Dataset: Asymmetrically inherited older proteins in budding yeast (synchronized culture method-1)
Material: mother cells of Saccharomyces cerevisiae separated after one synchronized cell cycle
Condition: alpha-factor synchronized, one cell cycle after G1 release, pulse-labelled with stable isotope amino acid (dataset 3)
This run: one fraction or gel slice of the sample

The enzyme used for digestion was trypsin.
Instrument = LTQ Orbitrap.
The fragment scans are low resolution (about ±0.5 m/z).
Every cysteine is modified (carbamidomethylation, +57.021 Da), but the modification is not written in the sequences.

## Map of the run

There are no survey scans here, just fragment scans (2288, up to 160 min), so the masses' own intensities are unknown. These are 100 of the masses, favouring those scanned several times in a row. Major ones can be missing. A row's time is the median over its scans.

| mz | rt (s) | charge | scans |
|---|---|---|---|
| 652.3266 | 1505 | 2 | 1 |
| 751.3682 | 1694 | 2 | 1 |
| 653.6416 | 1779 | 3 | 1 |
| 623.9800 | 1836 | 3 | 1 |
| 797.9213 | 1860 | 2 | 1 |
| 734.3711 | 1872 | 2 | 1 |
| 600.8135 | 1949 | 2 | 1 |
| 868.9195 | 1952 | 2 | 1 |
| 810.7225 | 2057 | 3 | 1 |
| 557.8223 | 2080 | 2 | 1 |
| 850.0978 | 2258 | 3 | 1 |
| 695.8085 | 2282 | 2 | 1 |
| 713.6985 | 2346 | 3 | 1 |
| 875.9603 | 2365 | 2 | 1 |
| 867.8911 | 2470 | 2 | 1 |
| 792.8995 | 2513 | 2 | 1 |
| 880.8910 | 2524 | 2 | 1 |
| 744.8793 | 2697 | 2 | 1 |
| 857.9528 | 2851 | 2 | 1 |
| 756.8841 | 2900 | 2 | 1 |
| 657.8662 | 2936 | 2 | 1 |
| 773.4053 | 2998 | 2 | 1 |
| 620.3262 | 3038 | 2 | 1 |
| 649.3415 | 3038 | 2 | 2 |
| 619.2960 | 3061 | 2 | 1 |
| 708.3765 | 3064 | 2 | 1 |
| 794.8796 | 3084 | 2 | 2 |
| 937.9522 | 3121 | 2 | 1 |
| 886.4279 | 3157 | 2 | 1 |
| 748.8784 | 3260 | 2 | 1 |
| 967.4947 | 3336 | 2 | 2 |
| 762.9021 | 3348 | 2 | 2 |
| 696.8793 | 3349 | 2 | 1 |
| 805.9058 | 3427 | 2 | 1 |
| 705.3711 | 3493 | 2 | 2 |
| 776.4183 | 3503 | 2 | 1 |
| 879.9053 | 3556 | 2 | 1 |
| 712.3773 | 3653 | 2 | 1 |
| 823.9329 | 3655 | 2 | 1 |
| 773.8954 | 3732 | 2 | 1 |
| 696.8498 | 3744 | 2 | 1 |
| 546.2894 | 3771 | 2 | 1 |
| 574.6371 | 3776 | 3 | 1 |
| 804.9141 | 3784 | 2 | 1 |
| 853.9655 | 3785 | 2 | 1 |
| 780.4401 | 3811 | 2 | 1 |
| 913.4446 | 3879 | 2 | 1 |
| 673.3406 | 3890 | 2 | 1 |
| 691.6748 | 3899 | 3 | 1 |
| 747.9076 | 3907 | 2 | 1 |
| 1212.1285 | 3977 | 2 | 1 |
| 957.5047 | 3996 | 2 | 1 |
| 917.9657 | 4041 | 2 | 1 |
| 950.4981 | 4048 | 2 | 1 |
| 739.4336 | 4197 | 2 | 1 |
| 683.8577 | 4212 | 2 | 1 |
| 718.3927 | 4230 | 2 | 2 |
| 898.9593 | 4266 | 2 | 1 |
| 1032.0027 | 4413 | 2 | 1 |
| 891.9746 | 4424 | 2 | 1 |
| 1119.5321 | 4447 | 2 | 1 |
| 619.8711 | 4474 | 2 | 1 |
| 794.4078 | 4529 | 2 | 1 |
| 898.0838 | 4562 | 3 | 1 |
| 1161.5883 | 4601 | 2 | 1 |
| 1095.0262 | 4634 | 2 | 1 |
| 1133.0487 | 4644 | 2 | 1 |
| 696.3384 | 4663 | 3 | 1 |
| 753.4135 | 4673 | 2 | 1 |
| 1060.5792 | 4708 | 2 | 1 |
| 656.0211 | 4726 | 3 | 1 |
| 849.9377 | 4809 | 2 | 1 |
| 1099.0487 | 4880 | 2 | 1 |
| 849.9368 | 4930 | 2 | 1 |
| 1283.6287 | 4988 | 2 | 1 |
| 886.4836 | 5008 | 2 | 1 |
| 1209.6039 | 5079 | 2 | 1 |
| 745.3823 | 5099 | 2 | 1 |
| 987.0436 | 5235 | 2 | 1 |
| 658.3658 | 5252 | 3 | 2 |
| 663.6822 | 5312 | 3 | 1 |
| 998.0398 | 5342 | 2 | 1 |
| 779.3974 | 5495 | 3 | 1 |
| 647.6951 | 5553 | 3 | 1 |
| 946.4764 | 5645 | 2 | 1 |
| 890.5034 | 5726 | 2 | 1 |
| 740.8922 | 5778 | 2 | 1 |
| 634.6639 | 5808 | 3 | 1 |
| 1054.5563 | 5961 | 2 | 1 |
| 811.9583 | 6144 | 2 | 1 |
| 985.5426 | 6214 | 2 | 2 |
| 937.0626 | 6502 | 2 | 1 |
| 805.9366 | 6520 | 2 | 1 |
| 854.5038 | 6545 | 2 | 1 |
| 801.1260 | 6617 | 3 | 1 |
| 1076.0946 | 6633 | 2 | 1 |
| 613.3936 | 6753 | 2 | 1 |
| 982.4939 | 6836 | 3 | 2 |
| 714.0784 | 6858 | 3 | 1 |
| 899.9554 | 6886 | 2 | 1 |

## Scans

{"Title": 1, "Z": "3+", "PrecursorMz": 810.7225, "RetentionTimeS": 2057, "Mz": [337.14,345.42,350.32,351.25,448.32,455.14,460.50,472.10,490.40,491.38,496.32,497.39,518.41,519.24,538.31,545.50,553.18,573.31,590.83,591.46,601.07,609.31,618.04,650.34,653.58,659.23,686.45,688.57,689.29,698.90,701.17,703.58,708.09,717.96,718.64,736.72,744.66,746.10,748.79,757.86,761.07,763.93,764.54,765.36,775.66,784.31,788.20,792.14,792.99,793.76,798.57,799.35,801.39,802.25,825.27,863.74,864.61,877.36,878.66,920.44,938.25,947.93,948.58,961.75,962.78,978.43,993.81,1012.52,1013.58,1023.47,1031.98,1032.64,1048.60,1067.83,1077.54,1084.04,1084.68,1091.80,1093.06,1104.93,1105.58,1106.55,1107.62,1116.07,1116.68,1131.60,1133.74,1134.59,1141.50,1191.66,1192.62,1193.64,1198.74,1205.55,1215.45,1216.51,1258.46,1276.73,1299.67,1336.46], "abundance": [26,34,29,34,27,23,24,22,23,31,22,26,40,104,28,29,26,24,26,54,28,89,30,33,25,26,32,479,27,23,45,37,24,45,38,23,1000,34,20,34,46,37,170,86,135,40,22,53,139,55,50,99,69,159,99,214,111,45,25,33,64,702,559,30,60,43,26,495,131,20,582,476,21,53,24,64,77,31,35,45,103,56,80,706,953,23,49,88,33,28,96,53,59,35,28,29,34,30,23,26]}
Interpretation: QAPAPAPAPHEQQEDVPEYEVK [0.99]
Peak identities: [(519.24, "b6-NH3"), (538.31, "y4"), (688.57, "y18+++"), (744.66, "y20+++"), (764.54, "y6"), (765.36, "y6 isotope"), (775.66, "b15-H2O++"), (825.27, "b16-H2O++"), (863.74, "y7"), (864.61, "y7 isotope"), (947.93, "y16++"), (1031.98, "y18++"), (1107.62, "y9"), (1116.07, "y20++")]

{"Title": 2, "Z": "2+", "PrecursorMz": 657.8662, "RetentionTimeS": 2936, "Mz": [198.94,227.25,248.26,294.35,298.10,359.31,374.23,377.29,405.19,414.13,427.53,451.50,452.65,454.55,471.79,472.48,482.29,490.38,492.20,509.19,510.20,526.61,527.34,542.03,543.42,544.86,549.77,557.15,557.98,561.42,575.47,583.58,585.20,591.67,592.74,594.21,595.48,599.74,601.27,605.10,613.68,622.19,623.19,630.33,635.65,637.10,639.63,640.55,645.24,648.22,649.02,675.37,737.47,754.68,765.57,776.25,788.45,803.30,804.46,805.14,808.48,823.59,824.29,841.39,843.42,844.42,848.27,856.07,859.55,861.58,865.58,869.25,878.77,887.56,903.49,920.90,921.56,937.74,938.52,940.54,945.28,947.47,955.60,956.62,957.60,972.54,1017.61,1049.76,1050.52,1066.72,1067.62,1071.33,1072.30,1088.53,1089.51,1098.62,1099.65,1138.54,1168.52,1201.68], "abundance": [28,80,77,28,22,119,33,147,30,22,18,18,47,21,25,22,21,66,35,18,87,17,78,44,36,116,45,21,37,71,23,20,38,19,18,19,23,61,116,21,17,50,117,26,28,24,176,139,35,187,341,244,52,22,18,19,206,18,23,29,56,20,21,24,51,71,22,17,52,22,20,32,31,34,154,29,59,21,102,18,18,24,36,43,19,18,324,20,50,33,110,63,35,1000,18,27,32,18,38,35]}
Interpretation: ILANDINALETK [0.99]
Peak identities: [(227.25, "b2"), (248.26, "y2"), (359.31, "y3-H2O"), (377.29, "y3"), (490.38, "y4"), (510.20, "b5-NH3"), (527.34, "b5"), (543.42, "y5-H2O"), (544.86, "y10++"), (561.42, "y5"), (601.27, "y11++"), (649.02, "precursor-H2O++"), (675.37, "y6"), (737.47, "b7-NH3"), (788.45, "y7"), (808.48, "b8-NH3"), (903.49, "y8"), (921.56, "b9-NH3"), (938.52, "b9"), (1017.61, "y9"), (1050.52, "b10-NH3"), (1067.62, "b10"), (1088.53, "y10"), (1089.51, "y10 isotope"), (1201.68, "y11")]

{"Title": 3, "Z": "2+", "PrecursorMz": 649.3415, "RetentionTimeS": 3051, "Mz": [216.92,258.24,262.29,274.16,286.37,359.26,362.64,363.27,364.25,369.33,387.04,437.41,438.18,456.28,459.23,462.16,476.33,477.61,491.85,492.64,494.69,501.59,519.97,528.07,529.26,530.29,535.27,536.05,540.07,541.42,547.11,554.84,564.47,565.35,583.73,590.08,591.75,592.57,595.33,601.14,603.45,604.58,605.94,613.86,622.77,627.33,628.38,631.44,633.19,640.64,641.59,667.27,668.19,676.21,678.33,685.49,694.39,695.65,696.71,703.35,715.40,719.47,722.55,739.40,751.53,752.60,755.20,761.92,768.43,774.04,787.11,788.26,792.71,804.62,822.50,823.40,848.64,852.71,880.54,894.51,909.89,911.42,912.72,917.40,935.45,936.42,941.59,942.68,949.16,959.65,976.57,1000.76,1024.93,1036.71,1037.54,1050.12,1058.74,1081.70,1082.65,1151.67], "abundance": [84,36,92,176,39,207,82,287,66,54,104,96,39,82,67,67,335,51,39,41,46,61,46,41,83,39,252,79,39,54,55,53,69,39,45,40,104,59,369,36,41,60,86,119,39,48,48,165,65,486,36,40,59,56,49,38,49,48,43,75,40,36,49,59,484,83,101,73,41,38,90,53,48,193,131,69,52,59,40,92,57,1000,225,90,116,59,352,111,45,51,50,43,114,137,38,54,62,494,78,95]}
Interpretation: SEGICGVLITDK[Label:13C(6)] [0.99]
Peak identities: [(216.92, "b2"), (274.16, "b3"), (359.26, "a4"), (387.04, "b4"), (456.28, "y8++"), (529.26, "b5-H2O"), (530.29, "b5-H2O isotope"), (595.33, "y5"), (605.94, "y11++"), (640.64, "precursor-H2O++"), (703.35, "b7"), (751.53, "y7"), (752.60, "y7 isotope"), (894.51, "y8-NH3"), (911.42, "y8"), (1081.70, "y10"), (1082.65, "y10 isotope")]

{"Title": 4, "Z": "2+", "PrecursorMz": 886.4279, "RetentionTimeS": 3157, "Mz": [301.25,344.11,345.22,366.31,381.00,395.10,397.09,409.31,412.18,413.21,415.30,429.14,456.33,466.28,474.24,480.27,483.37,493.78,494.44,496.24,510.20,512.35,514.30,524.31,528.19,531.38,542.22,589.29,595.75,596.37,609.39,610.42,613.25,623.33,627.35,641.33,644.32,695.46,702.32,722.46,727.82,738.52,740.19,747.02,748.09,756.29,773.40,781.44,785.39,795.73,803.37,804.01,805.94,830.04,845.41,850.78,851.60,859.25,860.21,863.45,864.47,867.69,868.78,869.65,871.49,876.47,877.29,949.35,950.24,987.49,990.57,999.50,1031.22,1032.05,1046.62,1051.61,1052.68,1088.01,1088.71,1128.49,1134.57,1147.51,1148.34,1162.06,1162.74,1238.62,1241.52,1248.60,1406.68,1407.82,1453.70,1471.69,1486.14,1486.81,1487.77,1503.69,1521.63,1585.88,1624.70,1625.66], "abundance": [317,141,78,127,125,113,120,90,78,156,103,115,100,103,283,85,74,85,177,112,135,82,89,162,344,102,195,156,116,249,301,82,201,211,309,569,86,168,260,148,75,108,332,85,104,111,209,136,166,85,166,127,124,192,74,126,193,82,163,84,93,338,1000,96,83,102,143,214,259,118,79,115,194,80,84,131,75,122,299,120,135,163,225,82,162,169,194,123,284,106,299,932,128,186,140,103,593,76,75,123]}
Interpretation: LHDGTNFVDEITEPGK [0.99]
Peak identities: [(301.25, "y3"), (366.31, "b3"), (412.18, "y4-H2O"), (413.21, "y4-NH3"), (494.44, "y9++"), (496.24, "a5"), (524.31, "b5"), (531.38, "y5"), (627.35, "y6-NH3"), (644.32, "y6"), (773.40, "y7"), (785.39, "b7"), (830.04, "y15++"), (877.29, "precursor-H2O++"), (987.49, "y9"), (999.50, "b9"), (1128.49, "b10"), (1134.57, "y10"), (1241.52, "b11"), (1248.60, "y11"), (1406.68, "y13"), (1407.82, "y13 isotope"), (1453.70, "b13-H2O"), (1471.69, "b13"), (1503.69, "y14-H2O"), (1521.63, "y14"), (1625.66, "b15")]

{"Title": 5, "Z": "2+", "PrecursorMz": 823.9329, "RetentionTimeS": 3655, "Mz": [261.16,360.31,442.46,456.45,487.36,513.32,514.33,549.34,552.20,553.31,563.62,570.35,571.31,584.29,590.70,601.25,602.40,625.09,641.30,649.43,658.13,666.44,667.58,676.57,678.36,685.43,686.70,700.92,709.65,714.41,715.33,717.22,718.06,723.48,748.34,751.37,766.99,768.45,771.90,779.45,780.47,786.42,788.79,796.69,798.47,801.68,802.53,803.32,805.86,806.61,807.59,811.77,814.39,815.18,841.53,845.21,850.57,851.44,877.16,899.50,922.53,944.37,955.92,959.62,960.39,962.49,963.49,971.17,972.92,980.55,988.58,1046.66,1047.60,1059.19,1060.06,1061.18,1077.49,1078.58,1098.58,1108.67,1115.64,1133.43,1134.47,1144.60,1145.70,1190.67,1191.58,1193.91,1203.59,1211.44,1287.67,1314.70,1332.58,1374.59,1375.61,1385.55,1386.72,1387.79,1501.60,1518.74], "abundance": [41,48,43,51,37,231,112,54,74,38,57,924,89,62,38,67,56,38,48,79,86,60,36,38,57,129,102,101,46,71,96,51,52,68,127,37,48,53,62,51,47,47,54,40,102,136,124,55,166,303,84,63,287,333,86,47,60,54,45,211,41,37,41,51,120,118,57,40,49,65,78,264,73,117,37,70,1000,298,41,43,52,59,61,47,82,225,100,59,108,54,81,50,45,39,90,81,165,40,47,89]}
Interpretation: KDEEVFTLDPIVNK [0.99]
Peak identities: [(261.16, "y2"), (360.31, "y3"), (570.35, "y5"), (571.31, "y5 isotope"), (584.29, "b5-NH3"), (601.25, "b5"), (685.43, "y6"), (748.34, "b6"), (798.47, "y7"), (815.18, "precursor-H2O++"), (899.50, "y8"), (962.49, "b8"), (963.49, "b8 isotope"), (1046.66, "y9"), (1047.60, "y9 isotope"), (1077.49, "b9"), (1078.58, "b9 isotope"), (1145.70, "y10"), (1287.67, "b11"), (1386.72, "b12"), (1387.79, "b12 isotope"), (1518.74, "y13")]

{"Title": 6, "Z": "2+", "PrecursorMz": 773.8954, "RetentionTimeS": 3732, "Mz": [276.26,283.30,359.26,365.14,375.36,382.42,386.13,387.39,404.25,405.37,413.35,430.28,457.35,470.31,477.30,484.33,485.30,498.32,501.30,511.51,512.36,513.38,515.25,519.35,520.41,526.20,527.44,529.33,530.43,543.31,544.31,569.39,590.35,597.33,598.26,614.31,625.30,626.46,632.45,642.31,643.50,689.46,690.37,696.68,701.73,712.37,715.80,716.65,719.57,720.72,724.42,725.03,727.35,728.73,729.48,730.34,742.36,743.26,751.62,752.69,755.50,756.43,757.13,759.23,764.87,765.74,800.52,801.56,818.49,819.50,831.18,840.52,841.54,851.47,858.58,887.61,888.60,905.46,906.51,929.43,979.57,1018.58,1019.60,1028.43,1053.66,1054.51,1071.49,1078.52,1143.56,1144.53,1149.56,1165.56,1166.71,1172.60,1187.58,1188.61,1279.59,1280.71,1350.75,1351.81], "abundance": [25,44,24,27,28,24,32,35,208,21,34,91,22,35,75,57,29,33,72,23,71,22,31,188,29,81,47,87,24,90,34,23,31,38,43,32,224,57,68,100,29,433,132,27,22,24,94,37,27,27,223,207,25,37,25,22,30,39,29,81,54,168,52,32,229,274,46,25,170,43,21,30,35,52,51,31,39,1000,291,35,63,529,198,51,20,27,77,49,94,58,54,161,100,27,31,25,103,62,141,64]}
Interpretation: VPANFISEGLDQTR [0.99]
Peak identities: [(276.26, "y2"), (365.14, "b4-NH3"), (404.25, "y3"), (405.37, "y3 isotope"), (512.36, "b5-NH3"), (513.38, "b5-NH3 isotope"), (519.35, "y4"), (520.41, "y4 isotope"), (529.33, "b5"), (530.43, "b5 isotope"), (625.30, "b6-NH3"), (626.46, "b6-NH3 isotope"), (632.45, "y5"), (642.31, "b6"), (643.50, "b6 isotope"), (689.46, "y6"), (690.37, "y6 isotope"), (712.37, "b7-NH3"), (724.42, "y13++"), (729.48, "b7"), (764.87, "precursor-H2O++"), (765.74, "precursor-NH3++"), (800.52, "y7-H2O"), (801.56, "y7-H2O isotope"), (818.49, "y7"), (819.50, "y7 isotope"), (840.52, "b8-H2O"), (841.54, "b8-NH3"), (858.58, "b8"), (905.46, "y8"), (906.51, "y8 isotope"), (1018.58, "y9"), (1019.60, "y9 isotope"), (1143.56, "b11"), (1144.53, "b11 isotope"), (1165.56, "y10"), (1166.71, "y10 isotope"), (1279.59, "y11"), (1280.71, "y11 isotope"), (1350.75, "y12"), (1351.81, "y12 isotope")]

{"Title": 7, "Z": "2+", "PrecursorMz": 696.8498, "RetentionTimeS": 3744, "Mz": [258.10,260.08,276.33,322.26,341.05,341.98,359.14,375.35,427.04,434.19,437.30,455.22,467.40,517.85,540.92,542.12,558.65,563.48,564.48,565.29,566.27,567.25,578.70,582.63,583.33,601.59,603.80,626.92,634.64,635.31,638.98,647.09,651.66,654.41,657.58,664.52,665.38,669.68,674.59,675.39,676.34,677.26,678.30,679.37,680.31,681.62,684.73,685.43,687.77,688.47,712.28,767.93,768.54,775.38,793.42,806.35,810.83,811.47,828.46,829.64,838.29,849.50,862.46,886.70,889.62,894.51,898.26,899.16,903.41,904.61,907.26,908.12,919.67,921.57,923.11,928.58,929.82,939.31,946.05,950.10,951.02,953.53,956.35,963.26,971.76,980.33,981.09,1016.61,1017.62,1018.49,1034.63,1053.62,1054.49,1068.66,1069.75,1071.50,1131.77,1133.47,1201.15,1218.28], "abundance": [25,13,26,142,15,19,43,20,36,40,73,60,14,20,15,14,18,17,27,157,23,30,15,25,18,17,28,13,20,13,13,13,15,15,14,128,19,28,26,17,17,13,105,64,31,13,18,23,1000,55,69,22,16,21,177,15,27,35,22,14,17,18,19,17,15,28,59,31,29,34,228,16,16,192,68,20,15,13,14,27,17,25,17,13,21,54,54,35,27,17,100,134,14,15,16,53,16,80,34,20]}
Interpretation: QMVIQEVQDFR [0.99]
Peak identities: [(322.26, "y2"), (359.14, "b3"), (437.30, "y3"), (455.22, "b4-NH3"), (517.85, "y8++"), (565.29, "y4"), (566.27, "y4 isotope"), (664.52, "y5"), (665.38, "y5 isotope"), (687.77, "precursor-H2O++"), (712.28, "b6-NH3"), (775.38, "y6-H2O"), (793.42, "y6"), (811.47, "b7-NH3"), (828.46, "b7"), (829.64, "b7 isotope"), (903.41, "y7-H2O"), (921.57, "y7"), (1016.61, "y8-H2O"), (1034.63, "y8"), (1053.62, "b9-H2O"), (1071.50, "b9")]

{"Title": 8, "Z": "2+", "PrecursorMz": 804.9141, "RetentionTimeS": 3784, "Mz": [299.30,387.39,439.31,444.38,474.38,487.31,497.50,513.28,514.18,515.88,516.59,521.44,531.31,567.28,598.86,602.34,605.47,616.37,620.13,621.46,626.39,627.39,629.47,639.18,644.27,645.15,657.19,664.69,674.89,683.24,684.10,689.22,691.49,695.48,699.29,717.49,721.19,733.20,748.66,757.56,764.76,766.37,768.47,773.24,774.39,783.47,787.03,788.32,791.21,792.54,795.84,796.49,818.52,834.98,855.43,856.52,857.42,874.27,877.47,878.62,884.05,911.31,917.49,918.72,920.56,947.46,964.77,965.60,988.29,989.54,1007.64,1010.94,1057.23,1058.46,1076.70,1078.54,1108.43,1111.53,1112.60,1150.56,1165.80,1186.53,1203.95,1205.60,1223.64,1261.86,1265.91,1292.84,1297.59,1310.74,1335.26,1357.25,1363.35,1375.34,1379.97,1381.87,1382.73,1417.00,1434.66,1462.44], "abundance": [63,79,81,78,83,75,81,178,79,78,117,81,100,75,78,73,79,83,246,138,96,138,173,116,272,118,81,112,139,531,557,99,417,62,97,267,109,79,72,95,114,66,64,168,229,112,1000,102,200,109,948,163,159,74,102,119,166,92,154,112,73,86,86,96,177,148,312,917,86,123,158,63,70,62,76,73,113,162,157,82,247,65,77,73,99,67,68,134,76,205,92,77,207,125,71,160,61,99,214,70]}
Interpretation: INDTSLFTTEQLAR [0.99]
Peak identities: [(444.38, "b4"), (487.31, "y4"), (513.28, "b5-H2O"), (531.31, "b5"), (616.37, "y5"), (626.39, "b6-H2O"), (627.39, "b6-NH3"), (644.27, "b6"), (645.15, "b6 isotope"), (691.49, "y12++"), (717.49, "y6"), (748.66, "y13++"), (774.39, "b7-NH3"), (795.84, "precursor-H2O++"), (818.52, "y7"), (965.60, "y8"), (1078.54, "y9"), (1165.80, "y10"), (1381.87, "y12"), (1382.73, "y12 isotope"), (1434.66, "b13")]

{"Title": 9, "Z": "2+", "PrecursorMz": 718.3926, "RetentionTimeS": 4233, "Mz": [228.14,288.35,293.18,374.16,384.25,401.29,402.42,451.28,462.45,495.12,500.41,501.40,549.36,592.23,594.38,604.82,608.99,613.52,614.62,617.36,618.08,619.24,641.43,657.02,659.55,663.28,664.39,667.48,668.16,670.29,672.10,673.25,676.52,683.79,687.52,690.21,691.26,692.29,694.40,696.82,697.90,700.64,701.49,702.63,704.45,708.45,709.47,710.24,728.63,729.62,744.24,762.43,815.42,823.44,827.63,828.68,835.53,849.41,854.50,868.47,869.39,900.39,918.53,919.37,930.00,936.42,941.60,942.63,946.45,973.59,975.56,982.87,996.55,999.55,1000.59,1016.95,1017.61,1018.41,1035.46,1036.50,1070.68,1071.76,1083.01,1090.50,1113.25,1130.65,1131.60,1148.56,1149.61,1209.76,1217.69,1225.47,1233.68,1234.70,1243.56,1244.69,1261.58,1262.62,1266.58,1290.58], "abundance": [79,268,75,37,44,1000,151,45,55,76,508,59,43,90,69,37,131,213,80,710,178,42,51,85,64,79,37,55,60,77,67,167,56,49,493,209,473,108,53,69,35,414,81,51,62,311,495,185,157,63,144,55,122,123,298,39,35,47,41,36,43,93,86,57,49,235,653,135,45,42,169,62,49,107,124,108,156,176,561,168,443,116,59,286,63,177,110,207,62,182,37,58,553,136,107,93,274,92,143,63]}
Interpretation: TTYENVDLVLIR [0.99]
Peak identities: [(288.35, "y2"), (384.25, "y3-NH3"), (401.29, "y3"), (402.42, "y3 isotope"), (495.12, "b4"), (500.41, "y4"), (501.40, "y4 isotope"), (592.23, "b5-NH3"), (613.52, "y5"), (614.62, "y5 isotope"), (617.36, "y10++"), (708.45, "b6"), (709.47, "precursor-H2O++"), (728.63, "y6"), (729.62, "y6 isotope"), (823.44, "b7"), (827.63, "y7"), (828.68, "y7 isotope"), (918.53, "b8-H2O"), (936.42, "b8"), (941.60, "y8"), (942.63, "y8 isotope"), (1017.61, "b9-H2O"), (1018.41, "b9-NH3"), (1035.46, "b9"), (1036.50, "b9 isotope"), (1070.68, "y9"), (1071.76, "y9 isotope"), (1130.65, "b10-H2O"), (1148.56, "b10"), (1149.61, "b10 isotope"), (1233.68, "y10"), (1234.70, "y10 isotope"), (1261.58, "b11"), (1262.62, "b11 isotope")]

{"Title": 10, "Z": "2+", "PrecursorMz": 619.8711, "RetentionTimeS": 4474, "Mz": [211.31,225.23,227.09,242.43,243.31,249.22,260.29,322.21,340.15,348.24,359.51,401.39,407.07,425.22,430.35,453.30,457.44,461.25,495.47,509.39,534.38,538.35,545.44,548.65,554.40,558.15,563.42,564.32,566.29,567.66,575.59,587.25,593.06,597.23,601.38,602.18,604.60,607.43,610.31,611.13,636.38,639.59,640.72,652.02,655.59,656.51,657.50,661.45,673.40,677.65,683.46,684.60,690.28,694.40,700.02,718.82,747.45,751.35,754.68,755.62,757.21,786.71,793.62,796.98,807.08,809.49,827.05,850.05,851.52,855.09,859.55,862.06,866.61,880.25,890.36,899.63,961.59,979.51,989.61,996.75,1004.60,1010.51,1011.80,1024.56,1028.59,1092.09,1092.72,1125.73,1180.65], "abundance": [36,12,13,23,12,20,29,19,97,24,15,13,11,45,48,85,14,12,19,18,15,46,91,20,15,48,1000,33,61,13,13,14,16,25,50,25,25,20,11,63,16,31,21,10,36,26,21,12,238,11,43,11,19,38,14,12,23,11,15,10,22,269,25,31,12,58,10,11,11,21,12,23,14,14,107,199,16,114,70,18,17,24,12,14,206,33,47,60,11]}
Interpretation: LPELLQDAVLK [0.99]
Peak identities: [(211.31, "b2"), (260.29, "y2"), (340.15, "b3"), (425.22, "a4"), (430.35, "y4"), (453.30, "b4"), (545.44, "y5"), (563.42, "y10++"), (566.29, "b5"), (673.40, "y6"), (694.40, "b6"), (786.71, "y7"), (809.49, "b7"), (899.63, "y8"), (979.51, "b9"), (1010.51, "y9-H2O"), (1028.59, "y9"), (1092.72, "b10"), (1125.73, "y10")]

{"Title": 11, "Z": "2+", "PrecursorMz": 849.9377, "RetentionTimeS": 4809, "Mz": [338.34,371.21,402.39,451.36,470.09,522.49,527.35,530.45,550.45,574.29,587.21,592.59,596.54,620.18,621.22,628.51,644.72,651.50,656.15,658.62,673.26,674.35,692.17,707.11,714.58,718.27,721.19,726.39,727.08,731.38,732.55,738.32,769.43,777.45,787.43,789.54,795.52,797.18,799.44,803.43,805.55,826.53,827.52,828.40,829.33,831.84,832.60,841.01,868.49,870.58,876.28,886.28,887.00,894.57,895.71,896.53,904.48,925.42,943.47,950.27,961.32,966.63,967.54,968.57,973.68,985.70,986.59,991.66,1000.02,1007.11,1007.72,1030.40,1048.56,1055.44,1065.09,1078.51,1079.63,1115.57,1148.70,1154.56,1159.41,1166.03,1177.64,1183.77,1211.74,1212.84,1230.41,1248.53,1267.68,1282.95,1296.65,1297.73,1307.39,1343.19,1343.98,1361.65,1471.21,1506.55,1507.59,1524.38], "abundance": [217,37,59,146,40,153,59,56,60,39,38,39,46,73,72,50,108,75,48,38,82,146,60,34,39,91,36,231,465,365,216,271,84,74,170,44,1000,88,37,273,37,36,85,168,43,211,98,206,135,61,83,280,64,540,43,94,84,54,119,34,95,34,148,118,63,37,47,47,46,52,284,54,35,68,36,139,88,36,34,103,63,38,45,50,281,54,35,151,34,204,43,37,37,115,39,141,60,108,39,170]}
Interpretation: ESTVAGFLVGSEALYR [0.99]
Peak identities: [(338.34, "y2"), (451.36, "y3"), (522.49, "y4"), (527.35, "b6-H2O"), (651.50, "y5"), (674.35, "b7-H2O"), (738.32, "y6"), (787.43, "b8-H2O"), (795.52, "y7"), (805.55, "b8"), (841.01, "precursor-H2O++"), (894.57, "y8"), (895.71, "y8 isotope"), (904.48, "b9"), (943.47, "b10-H2O"), (1007.72, "y9"), (1048.56, "b11"), (1154.56, "y10"), (1177.64, "b12"), (1211.74, "y11"), (1212.84, "y11 isotope"), (1248.53, "b13"), (1282.95, "y12"), (1361.65, "b14")]

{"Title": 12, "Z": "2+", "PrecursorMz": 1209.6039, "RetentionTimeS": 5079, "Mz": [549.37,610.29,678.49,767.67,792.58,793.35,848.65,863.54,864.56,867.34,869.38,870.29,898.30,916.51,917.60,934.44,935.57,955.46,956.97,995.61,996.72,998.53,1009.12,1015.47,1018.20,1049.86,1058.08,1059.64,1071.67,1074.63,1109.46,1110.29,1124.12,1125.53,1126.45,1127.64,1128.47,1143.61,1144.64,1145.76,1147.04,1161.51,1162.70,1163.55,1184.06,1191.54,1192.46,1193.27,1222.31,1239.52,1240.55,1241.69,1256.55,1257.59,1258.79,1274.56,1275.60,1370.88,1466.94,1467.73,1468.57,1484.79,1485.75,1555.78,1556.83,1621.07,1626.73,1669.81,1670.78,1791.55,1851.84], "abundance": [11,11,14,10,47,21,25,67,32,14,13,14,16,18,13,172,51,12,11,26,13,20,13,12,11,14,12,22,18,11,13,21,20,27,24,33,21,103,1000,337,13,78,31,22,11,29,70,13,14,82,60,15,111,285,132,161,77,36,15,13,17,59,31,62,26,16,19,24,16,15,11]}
Interpretation: EFEAGSQNANLLPIAANEFNLR [0.99]
Peak identities: [(792.58, "y6"), (934.44, "b9 or y8"), (1127.64, "y10-NH3"), (1128.47, "y10-NH3 isotope"), (1143.61, "b11-H2O"), (1144.64, "y10"), (1145.76, "y10 isotope"), (1161.51, "b11"), (1162.70, "b11 isotope"), (1239.52, "y11-H2O"), (1240.55, "y11-H2O isotope"), (1256.55, "b12-H2O"), (1257.59, "y11 or b12-NH3"), (1274.56, "b12"), (1275.60, "b12 isotope"), (1370.88, "y12"), (1669.81, "y15"), (1670.78, "y15 isotope")]

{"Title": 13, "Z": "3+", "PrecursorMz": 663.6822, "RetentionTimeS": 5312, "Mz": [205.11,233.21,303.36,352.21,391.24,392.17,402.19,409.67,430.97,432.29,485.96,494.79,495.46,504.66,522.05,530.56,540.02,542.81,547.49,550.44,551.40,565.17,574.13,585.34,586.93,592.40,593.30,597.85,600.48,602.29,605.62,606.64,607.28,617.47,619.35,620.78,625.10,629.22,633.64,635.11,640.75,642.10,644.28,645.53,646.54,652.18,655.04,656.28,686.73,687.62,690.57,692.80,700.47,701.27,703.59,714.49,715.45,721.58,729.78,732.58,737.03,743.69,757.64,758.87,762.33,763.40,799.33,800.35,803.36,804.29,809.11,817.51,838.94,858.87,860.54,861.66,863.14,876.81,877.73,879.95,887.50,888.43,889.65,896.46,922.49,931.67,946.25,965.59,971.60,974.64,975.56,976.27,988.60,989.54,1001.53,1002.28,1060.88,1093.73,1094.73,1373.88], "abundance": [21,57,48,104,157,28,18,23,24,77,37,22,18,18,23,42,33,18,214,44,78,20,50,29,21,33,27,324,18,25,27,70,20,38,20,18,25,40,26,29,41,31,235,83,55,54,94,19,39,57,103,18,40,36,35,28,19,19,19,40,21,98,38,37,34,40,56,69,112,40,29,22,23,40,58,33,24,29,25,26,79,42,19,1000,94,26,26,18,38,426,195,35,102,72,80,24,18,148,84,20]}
Interpretation: VVPPFYNAIQQDLLDEK [0.99]
Peak identities: [(352.21, "b6++"), (391.24, "y3"), (392.17, "y3 isotope"), (494.79, "y8++"), (551.40, "y9++"), (586.93, "y10++"), (617.47, "y5"), (644.28, "y11++"), (703.59, "b6"), (714.49, "y6-H2O"), (732.58, "y6"), (743.69, "b13++"), (817.51, "b7"), (860.54, "y7"), (861.66, "y7 isotope"), (988.60, "y8"), (989.54, "y8 isotope"), (1001.53, "b9")]

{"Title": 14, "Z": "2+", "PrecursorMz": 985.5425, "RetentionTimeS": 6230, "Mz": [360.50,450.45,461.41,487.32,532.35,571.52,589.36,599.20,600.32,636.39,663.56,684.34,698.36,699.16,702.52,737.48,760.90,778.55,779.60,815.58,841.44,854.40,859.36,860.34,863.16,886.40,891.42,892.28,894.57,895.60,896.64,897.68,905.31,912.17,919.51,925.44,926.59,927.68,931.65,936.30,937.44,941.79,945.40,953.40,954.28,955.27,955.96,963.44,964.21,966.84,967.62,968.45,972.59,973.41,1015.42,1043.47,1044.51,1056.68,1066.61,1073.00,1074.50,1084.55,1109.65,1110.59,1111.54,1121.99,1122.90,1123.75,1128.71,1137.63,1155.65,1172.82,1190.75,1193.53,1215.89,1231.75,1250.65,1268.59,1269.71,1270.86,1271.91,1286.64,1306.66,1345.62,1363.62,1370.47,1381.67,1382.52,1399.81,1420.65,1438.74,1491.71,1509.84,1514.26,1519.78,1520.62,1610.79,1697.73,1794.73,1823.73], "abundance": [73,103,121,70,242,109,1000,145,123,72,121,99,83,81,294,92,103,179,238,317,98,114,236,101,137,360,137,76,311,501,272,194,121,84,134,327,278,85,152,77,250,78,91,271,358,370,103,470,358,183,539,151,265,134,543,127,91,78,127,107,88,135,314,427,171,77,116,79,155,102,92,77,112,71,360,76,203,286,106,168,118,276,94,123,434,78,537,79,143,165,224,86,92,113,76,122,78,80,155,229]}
Interpretation: TSGPIDLASLEALLGATGGVK [0.99]
Peak identities: [(461.41, "y5"), (532.35, "y6"), (589.36, "y7"), (684.34, "b7"), (702.52, "y8"), (815.58, "y9"), (863.16, "y18++"), (886.40, "y10"), (891.42, "y19++"), (937.44, "b10-H2O"), (955.27, "b10"), (1015.42, "y11"), (1056.68, "a11"), (1066.61, "b11-H2O"), (1084.55, "b11"), (1128.71, "y12"), (1137.63, "b12-H2O"), (1155.65, "b12"), (1215.89, "y13"), (1250.65, "b13-H2O"), (1268.59, "b13"), (1269.71, "b13 isotope"), (1286.64, "y14"), (1363.62, "b14-H2O"), (1381.67, "b14"), (1382.52, "b14 isotope"), (1399.81, "y15"), (1420.65, "b15-H2O"), (1438.74, "b15"), (1491.71, "b16-H2O"), (1509.84, "b16"), (1823.73, "b20")]

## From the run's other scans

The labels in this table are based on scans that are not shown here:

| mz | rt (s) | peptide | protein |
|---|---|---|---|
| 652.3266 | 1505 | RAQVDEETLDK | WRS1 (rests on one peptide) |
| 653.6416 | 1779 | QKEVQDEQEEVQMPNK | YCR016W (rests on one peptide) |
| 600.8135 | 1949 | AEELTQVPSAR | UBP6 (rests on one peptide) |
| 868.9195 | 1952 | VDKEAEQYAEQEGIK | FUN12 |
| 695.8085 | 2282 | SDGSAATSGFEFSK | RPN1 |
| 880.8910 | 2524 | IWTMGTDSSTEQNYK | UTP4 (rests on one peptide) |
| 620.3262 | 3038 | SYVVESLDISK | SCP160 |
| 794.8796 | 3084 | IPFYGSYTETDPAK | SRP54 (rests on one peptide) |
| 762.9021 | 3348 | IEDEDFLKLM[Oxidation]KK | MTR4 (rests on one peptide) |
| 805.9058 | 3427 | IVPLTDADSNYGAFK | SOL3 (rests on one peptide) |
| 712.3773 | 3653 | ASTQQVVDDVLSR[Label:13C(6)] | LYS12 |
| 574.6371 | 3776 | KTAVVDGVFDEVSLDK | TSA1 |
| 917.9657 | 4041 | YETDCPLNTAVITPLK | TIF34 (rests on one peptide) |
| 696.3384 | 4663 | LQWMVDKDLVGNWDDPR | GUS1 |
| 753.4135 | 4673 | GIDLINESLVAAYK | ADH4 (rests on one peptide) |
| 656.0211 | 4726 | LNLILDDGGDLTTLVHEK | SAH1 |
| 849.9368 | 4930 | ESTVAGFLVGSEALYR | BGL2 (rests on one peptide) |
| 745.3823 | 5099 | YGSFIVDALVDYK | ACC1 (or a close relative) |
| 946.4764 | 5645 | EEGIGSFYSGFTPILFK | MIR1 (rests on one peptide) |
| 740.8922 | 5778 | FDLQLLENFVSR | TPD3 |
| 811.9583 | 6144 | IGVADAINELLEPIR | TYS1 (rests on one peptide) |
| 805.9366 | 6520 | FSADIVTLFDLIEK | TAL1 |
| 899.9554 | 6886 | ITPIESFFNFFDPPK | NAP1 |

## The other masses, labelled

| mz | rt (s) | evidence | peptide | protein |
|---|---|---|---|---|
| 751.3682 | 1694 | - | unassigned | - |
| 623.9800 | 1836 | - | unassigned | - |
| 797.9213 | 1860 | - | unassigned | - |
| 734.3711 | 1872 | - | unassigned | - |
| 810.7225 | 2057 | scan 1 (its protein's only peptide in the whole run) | QAPAPAPAPHEQQEDVPEYEVK | PIH1 (rests on one peptide) |
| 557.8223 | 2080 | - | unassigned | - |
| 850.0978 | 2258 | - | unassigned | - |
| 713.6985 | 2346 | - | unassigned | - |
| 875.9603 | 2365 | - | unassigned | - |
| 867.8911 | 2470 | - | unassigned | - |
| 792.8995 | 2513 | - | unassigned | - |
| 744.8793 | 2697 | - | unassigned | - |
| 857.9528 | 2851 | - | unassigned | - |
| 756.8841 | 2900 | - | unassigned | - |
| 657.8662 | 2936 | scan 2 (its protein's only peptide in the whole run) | ILANDINALETK | EMP47 (rests on one peptide) |
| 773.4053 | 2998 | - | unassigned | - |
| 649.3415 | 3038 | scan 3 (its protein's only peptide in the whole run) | SEGICGVLITDK[Label:13C(6)] | YKT6 (rests on one peptide) |
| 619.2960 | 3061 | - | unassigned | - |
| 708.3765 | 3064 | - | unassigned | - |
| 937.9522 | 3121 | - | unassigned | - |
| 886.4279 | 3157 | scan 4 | LHDGTNFVDEITEPGK | ALA1 |
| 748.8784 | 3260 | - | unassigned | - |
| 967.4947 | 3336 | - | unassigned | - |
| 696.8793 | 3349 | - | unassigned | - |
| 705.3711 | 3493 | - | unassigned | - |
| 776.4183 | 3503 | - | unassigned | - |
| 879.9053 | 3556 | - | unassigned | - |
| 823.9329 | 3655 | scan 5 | KDEEVFTLDPIVNK | CRP1 |
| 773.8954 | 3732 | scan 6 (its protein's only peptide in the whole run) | VPANFISEGLDQTR | ILS1 (rests on one peptide) |
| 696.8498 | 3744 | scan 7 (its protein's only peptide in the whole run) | QMVIQEVQDFR | SLT2 (rests on one peptide) |
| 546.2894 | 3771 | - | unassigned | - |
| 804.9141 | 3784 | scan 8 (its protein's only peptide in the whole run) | INDTSLFTTEQLAR | COG8 (rests on one peptide) |
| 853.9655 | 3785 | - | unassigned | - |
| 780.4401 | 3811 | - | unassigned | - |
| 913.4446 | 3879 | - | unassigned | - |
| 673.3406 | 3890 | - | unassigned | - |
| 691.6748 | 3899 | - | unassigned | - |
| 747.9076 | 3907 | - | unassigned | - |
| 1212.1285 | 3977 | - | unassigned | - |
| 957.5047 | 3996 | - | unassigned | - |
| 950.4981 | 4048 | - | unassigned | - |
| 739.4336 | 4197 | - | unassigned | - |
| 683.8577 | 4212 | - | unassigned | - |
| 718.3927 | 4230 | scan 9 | TTYENVDLVLIR | IDH2 |
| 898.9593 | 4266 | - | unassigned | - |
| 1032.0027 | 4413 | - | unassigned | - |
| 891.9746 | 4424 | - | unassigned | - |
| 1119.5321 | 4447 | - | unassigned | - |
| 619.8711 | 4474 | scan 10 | LPELLQDAVLK | DYS1 |
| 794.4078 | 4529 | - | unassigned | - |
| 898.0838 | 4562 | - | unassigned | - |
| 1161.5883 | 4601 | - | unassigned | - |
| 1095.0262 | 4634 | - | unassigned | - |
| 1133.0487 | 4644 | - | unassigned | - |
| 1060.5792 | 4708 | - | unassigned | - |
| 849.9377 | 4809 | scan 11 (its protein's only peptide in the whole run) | ESTVAGFLVGSEALYR | BGL2 (rests on one peptide) |
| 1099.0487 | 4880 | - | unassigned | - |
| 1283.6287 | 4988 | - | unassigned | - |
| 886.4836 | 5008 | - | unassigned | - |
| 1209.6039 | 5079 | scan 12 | EFEAGSQNANLLPIAANEFNLR | GFA1 |
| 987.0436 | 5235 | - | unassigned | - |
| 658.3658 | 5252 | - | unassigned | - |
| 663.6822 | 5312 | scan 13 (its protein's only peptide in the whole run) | VVPPFYNAIQQDLLDEK | PEP4 (rests on one peptide) |
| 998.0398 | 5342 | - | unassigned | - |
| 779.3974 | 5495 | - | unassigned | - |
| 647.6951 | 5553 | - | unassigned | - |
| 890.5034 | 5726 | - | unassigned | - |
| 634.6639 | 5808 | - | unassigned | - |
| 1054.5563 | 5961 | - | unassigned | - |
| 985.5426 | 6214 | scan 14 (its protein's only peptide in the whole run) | TSGPIDLASLEALLGATGGVK | PTC2 (rests on one peptide) |
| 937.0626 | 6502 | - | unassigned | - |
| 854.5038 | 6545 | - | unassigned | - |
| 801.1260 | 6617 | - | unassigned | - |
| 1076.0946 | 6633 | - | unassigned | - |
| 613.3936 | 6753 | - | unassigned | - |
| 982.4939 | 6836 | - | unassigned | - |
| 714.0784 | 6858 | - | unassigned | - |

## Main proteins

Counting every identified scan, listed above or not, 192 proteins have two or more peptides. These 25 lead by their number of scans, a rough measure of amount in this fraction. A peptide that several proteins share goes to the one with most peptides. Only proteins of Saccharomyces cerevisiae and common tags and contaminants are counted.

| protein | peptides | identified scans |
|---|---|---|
| Enolase 2 (ENO2, P00925) | 5 | 63 |
| Pyruvate decarboxylase isozyme 1 (PDC1, P06169) | 6 | 50 |
| Glyceraldehyde-3-phosphate dehydrogenase 3 (TDH3, P00359) (or a close relative) | 2 | 32 |
| Elongation factor 3A (YEF3, P16521) | 10 | 21 |
| Alcohol dehydrogenase 1 (ADH1, P00330) | 2 | 21 |
| Heat shock protein SSA1 (SSA1, P10591) | 10 | 16 |
| Magnesium-activated aldehyde dehydrogenase, cytosolic (ALD6, P54115) | 6 | 16 |
| Triosephosphate isomerase (TPI1, P00942) | 4 | 15 |
| Phosphoglycerate kinase (PGK1, P00560) | 4 | 15 |
| Small ribosomal subunit protein eS8A (RPS8A, P0CX39) | 2 | 14 |
| Heat shock protein 60, mitochondrial (HSP60, P19882) | 5 | 13 |
| Cell division control protein 48 (CDC48, P25694) | 3 | 12 |
| ATP-dependent molecular chaperone HSC82 (HSC82, P15108) | 6 | 11 |
| Large ribosomal subunit protein eL18B (RPL18B, P0CX50) | 2 | 11 |
| Fatty acid synthase subunit beta (FAS1, P07149) | 8 | 10 |
| Large ribosomal subunit protein uL4A (RPL4A, P10664) (or a close relative) | 3 | 10 |
| Enolase 1 (ENO1, P00924) | 4 | 9 |
| Fatty acid synthase subunit alpha (FAS2, P19097) | 4 | 9 |
| Transaldolase (TAL1, P15019) | 5 | 8 |
| Acetyl-CoA carboxylase (ACC1, Q00955) | 6 | 7 |
| 6-phosphogluconate dehydrogenase, decarboxylating 1 (GND1, P38720) | 5 | 7 |
| ATP-dependent 6-phosphofructokinase subunit alpha (PFK1, P16861) | 5 | 7 |
| Protein BMH1 (BMH1, P29311) | 4 | 7 |
| 5-methyltetrahydropteroyltriglutamate--homocysteine methyltransferase (MET6, P05694) | 4 | 7 |
| Actin (ACT1, P60010) | 4 | 7 |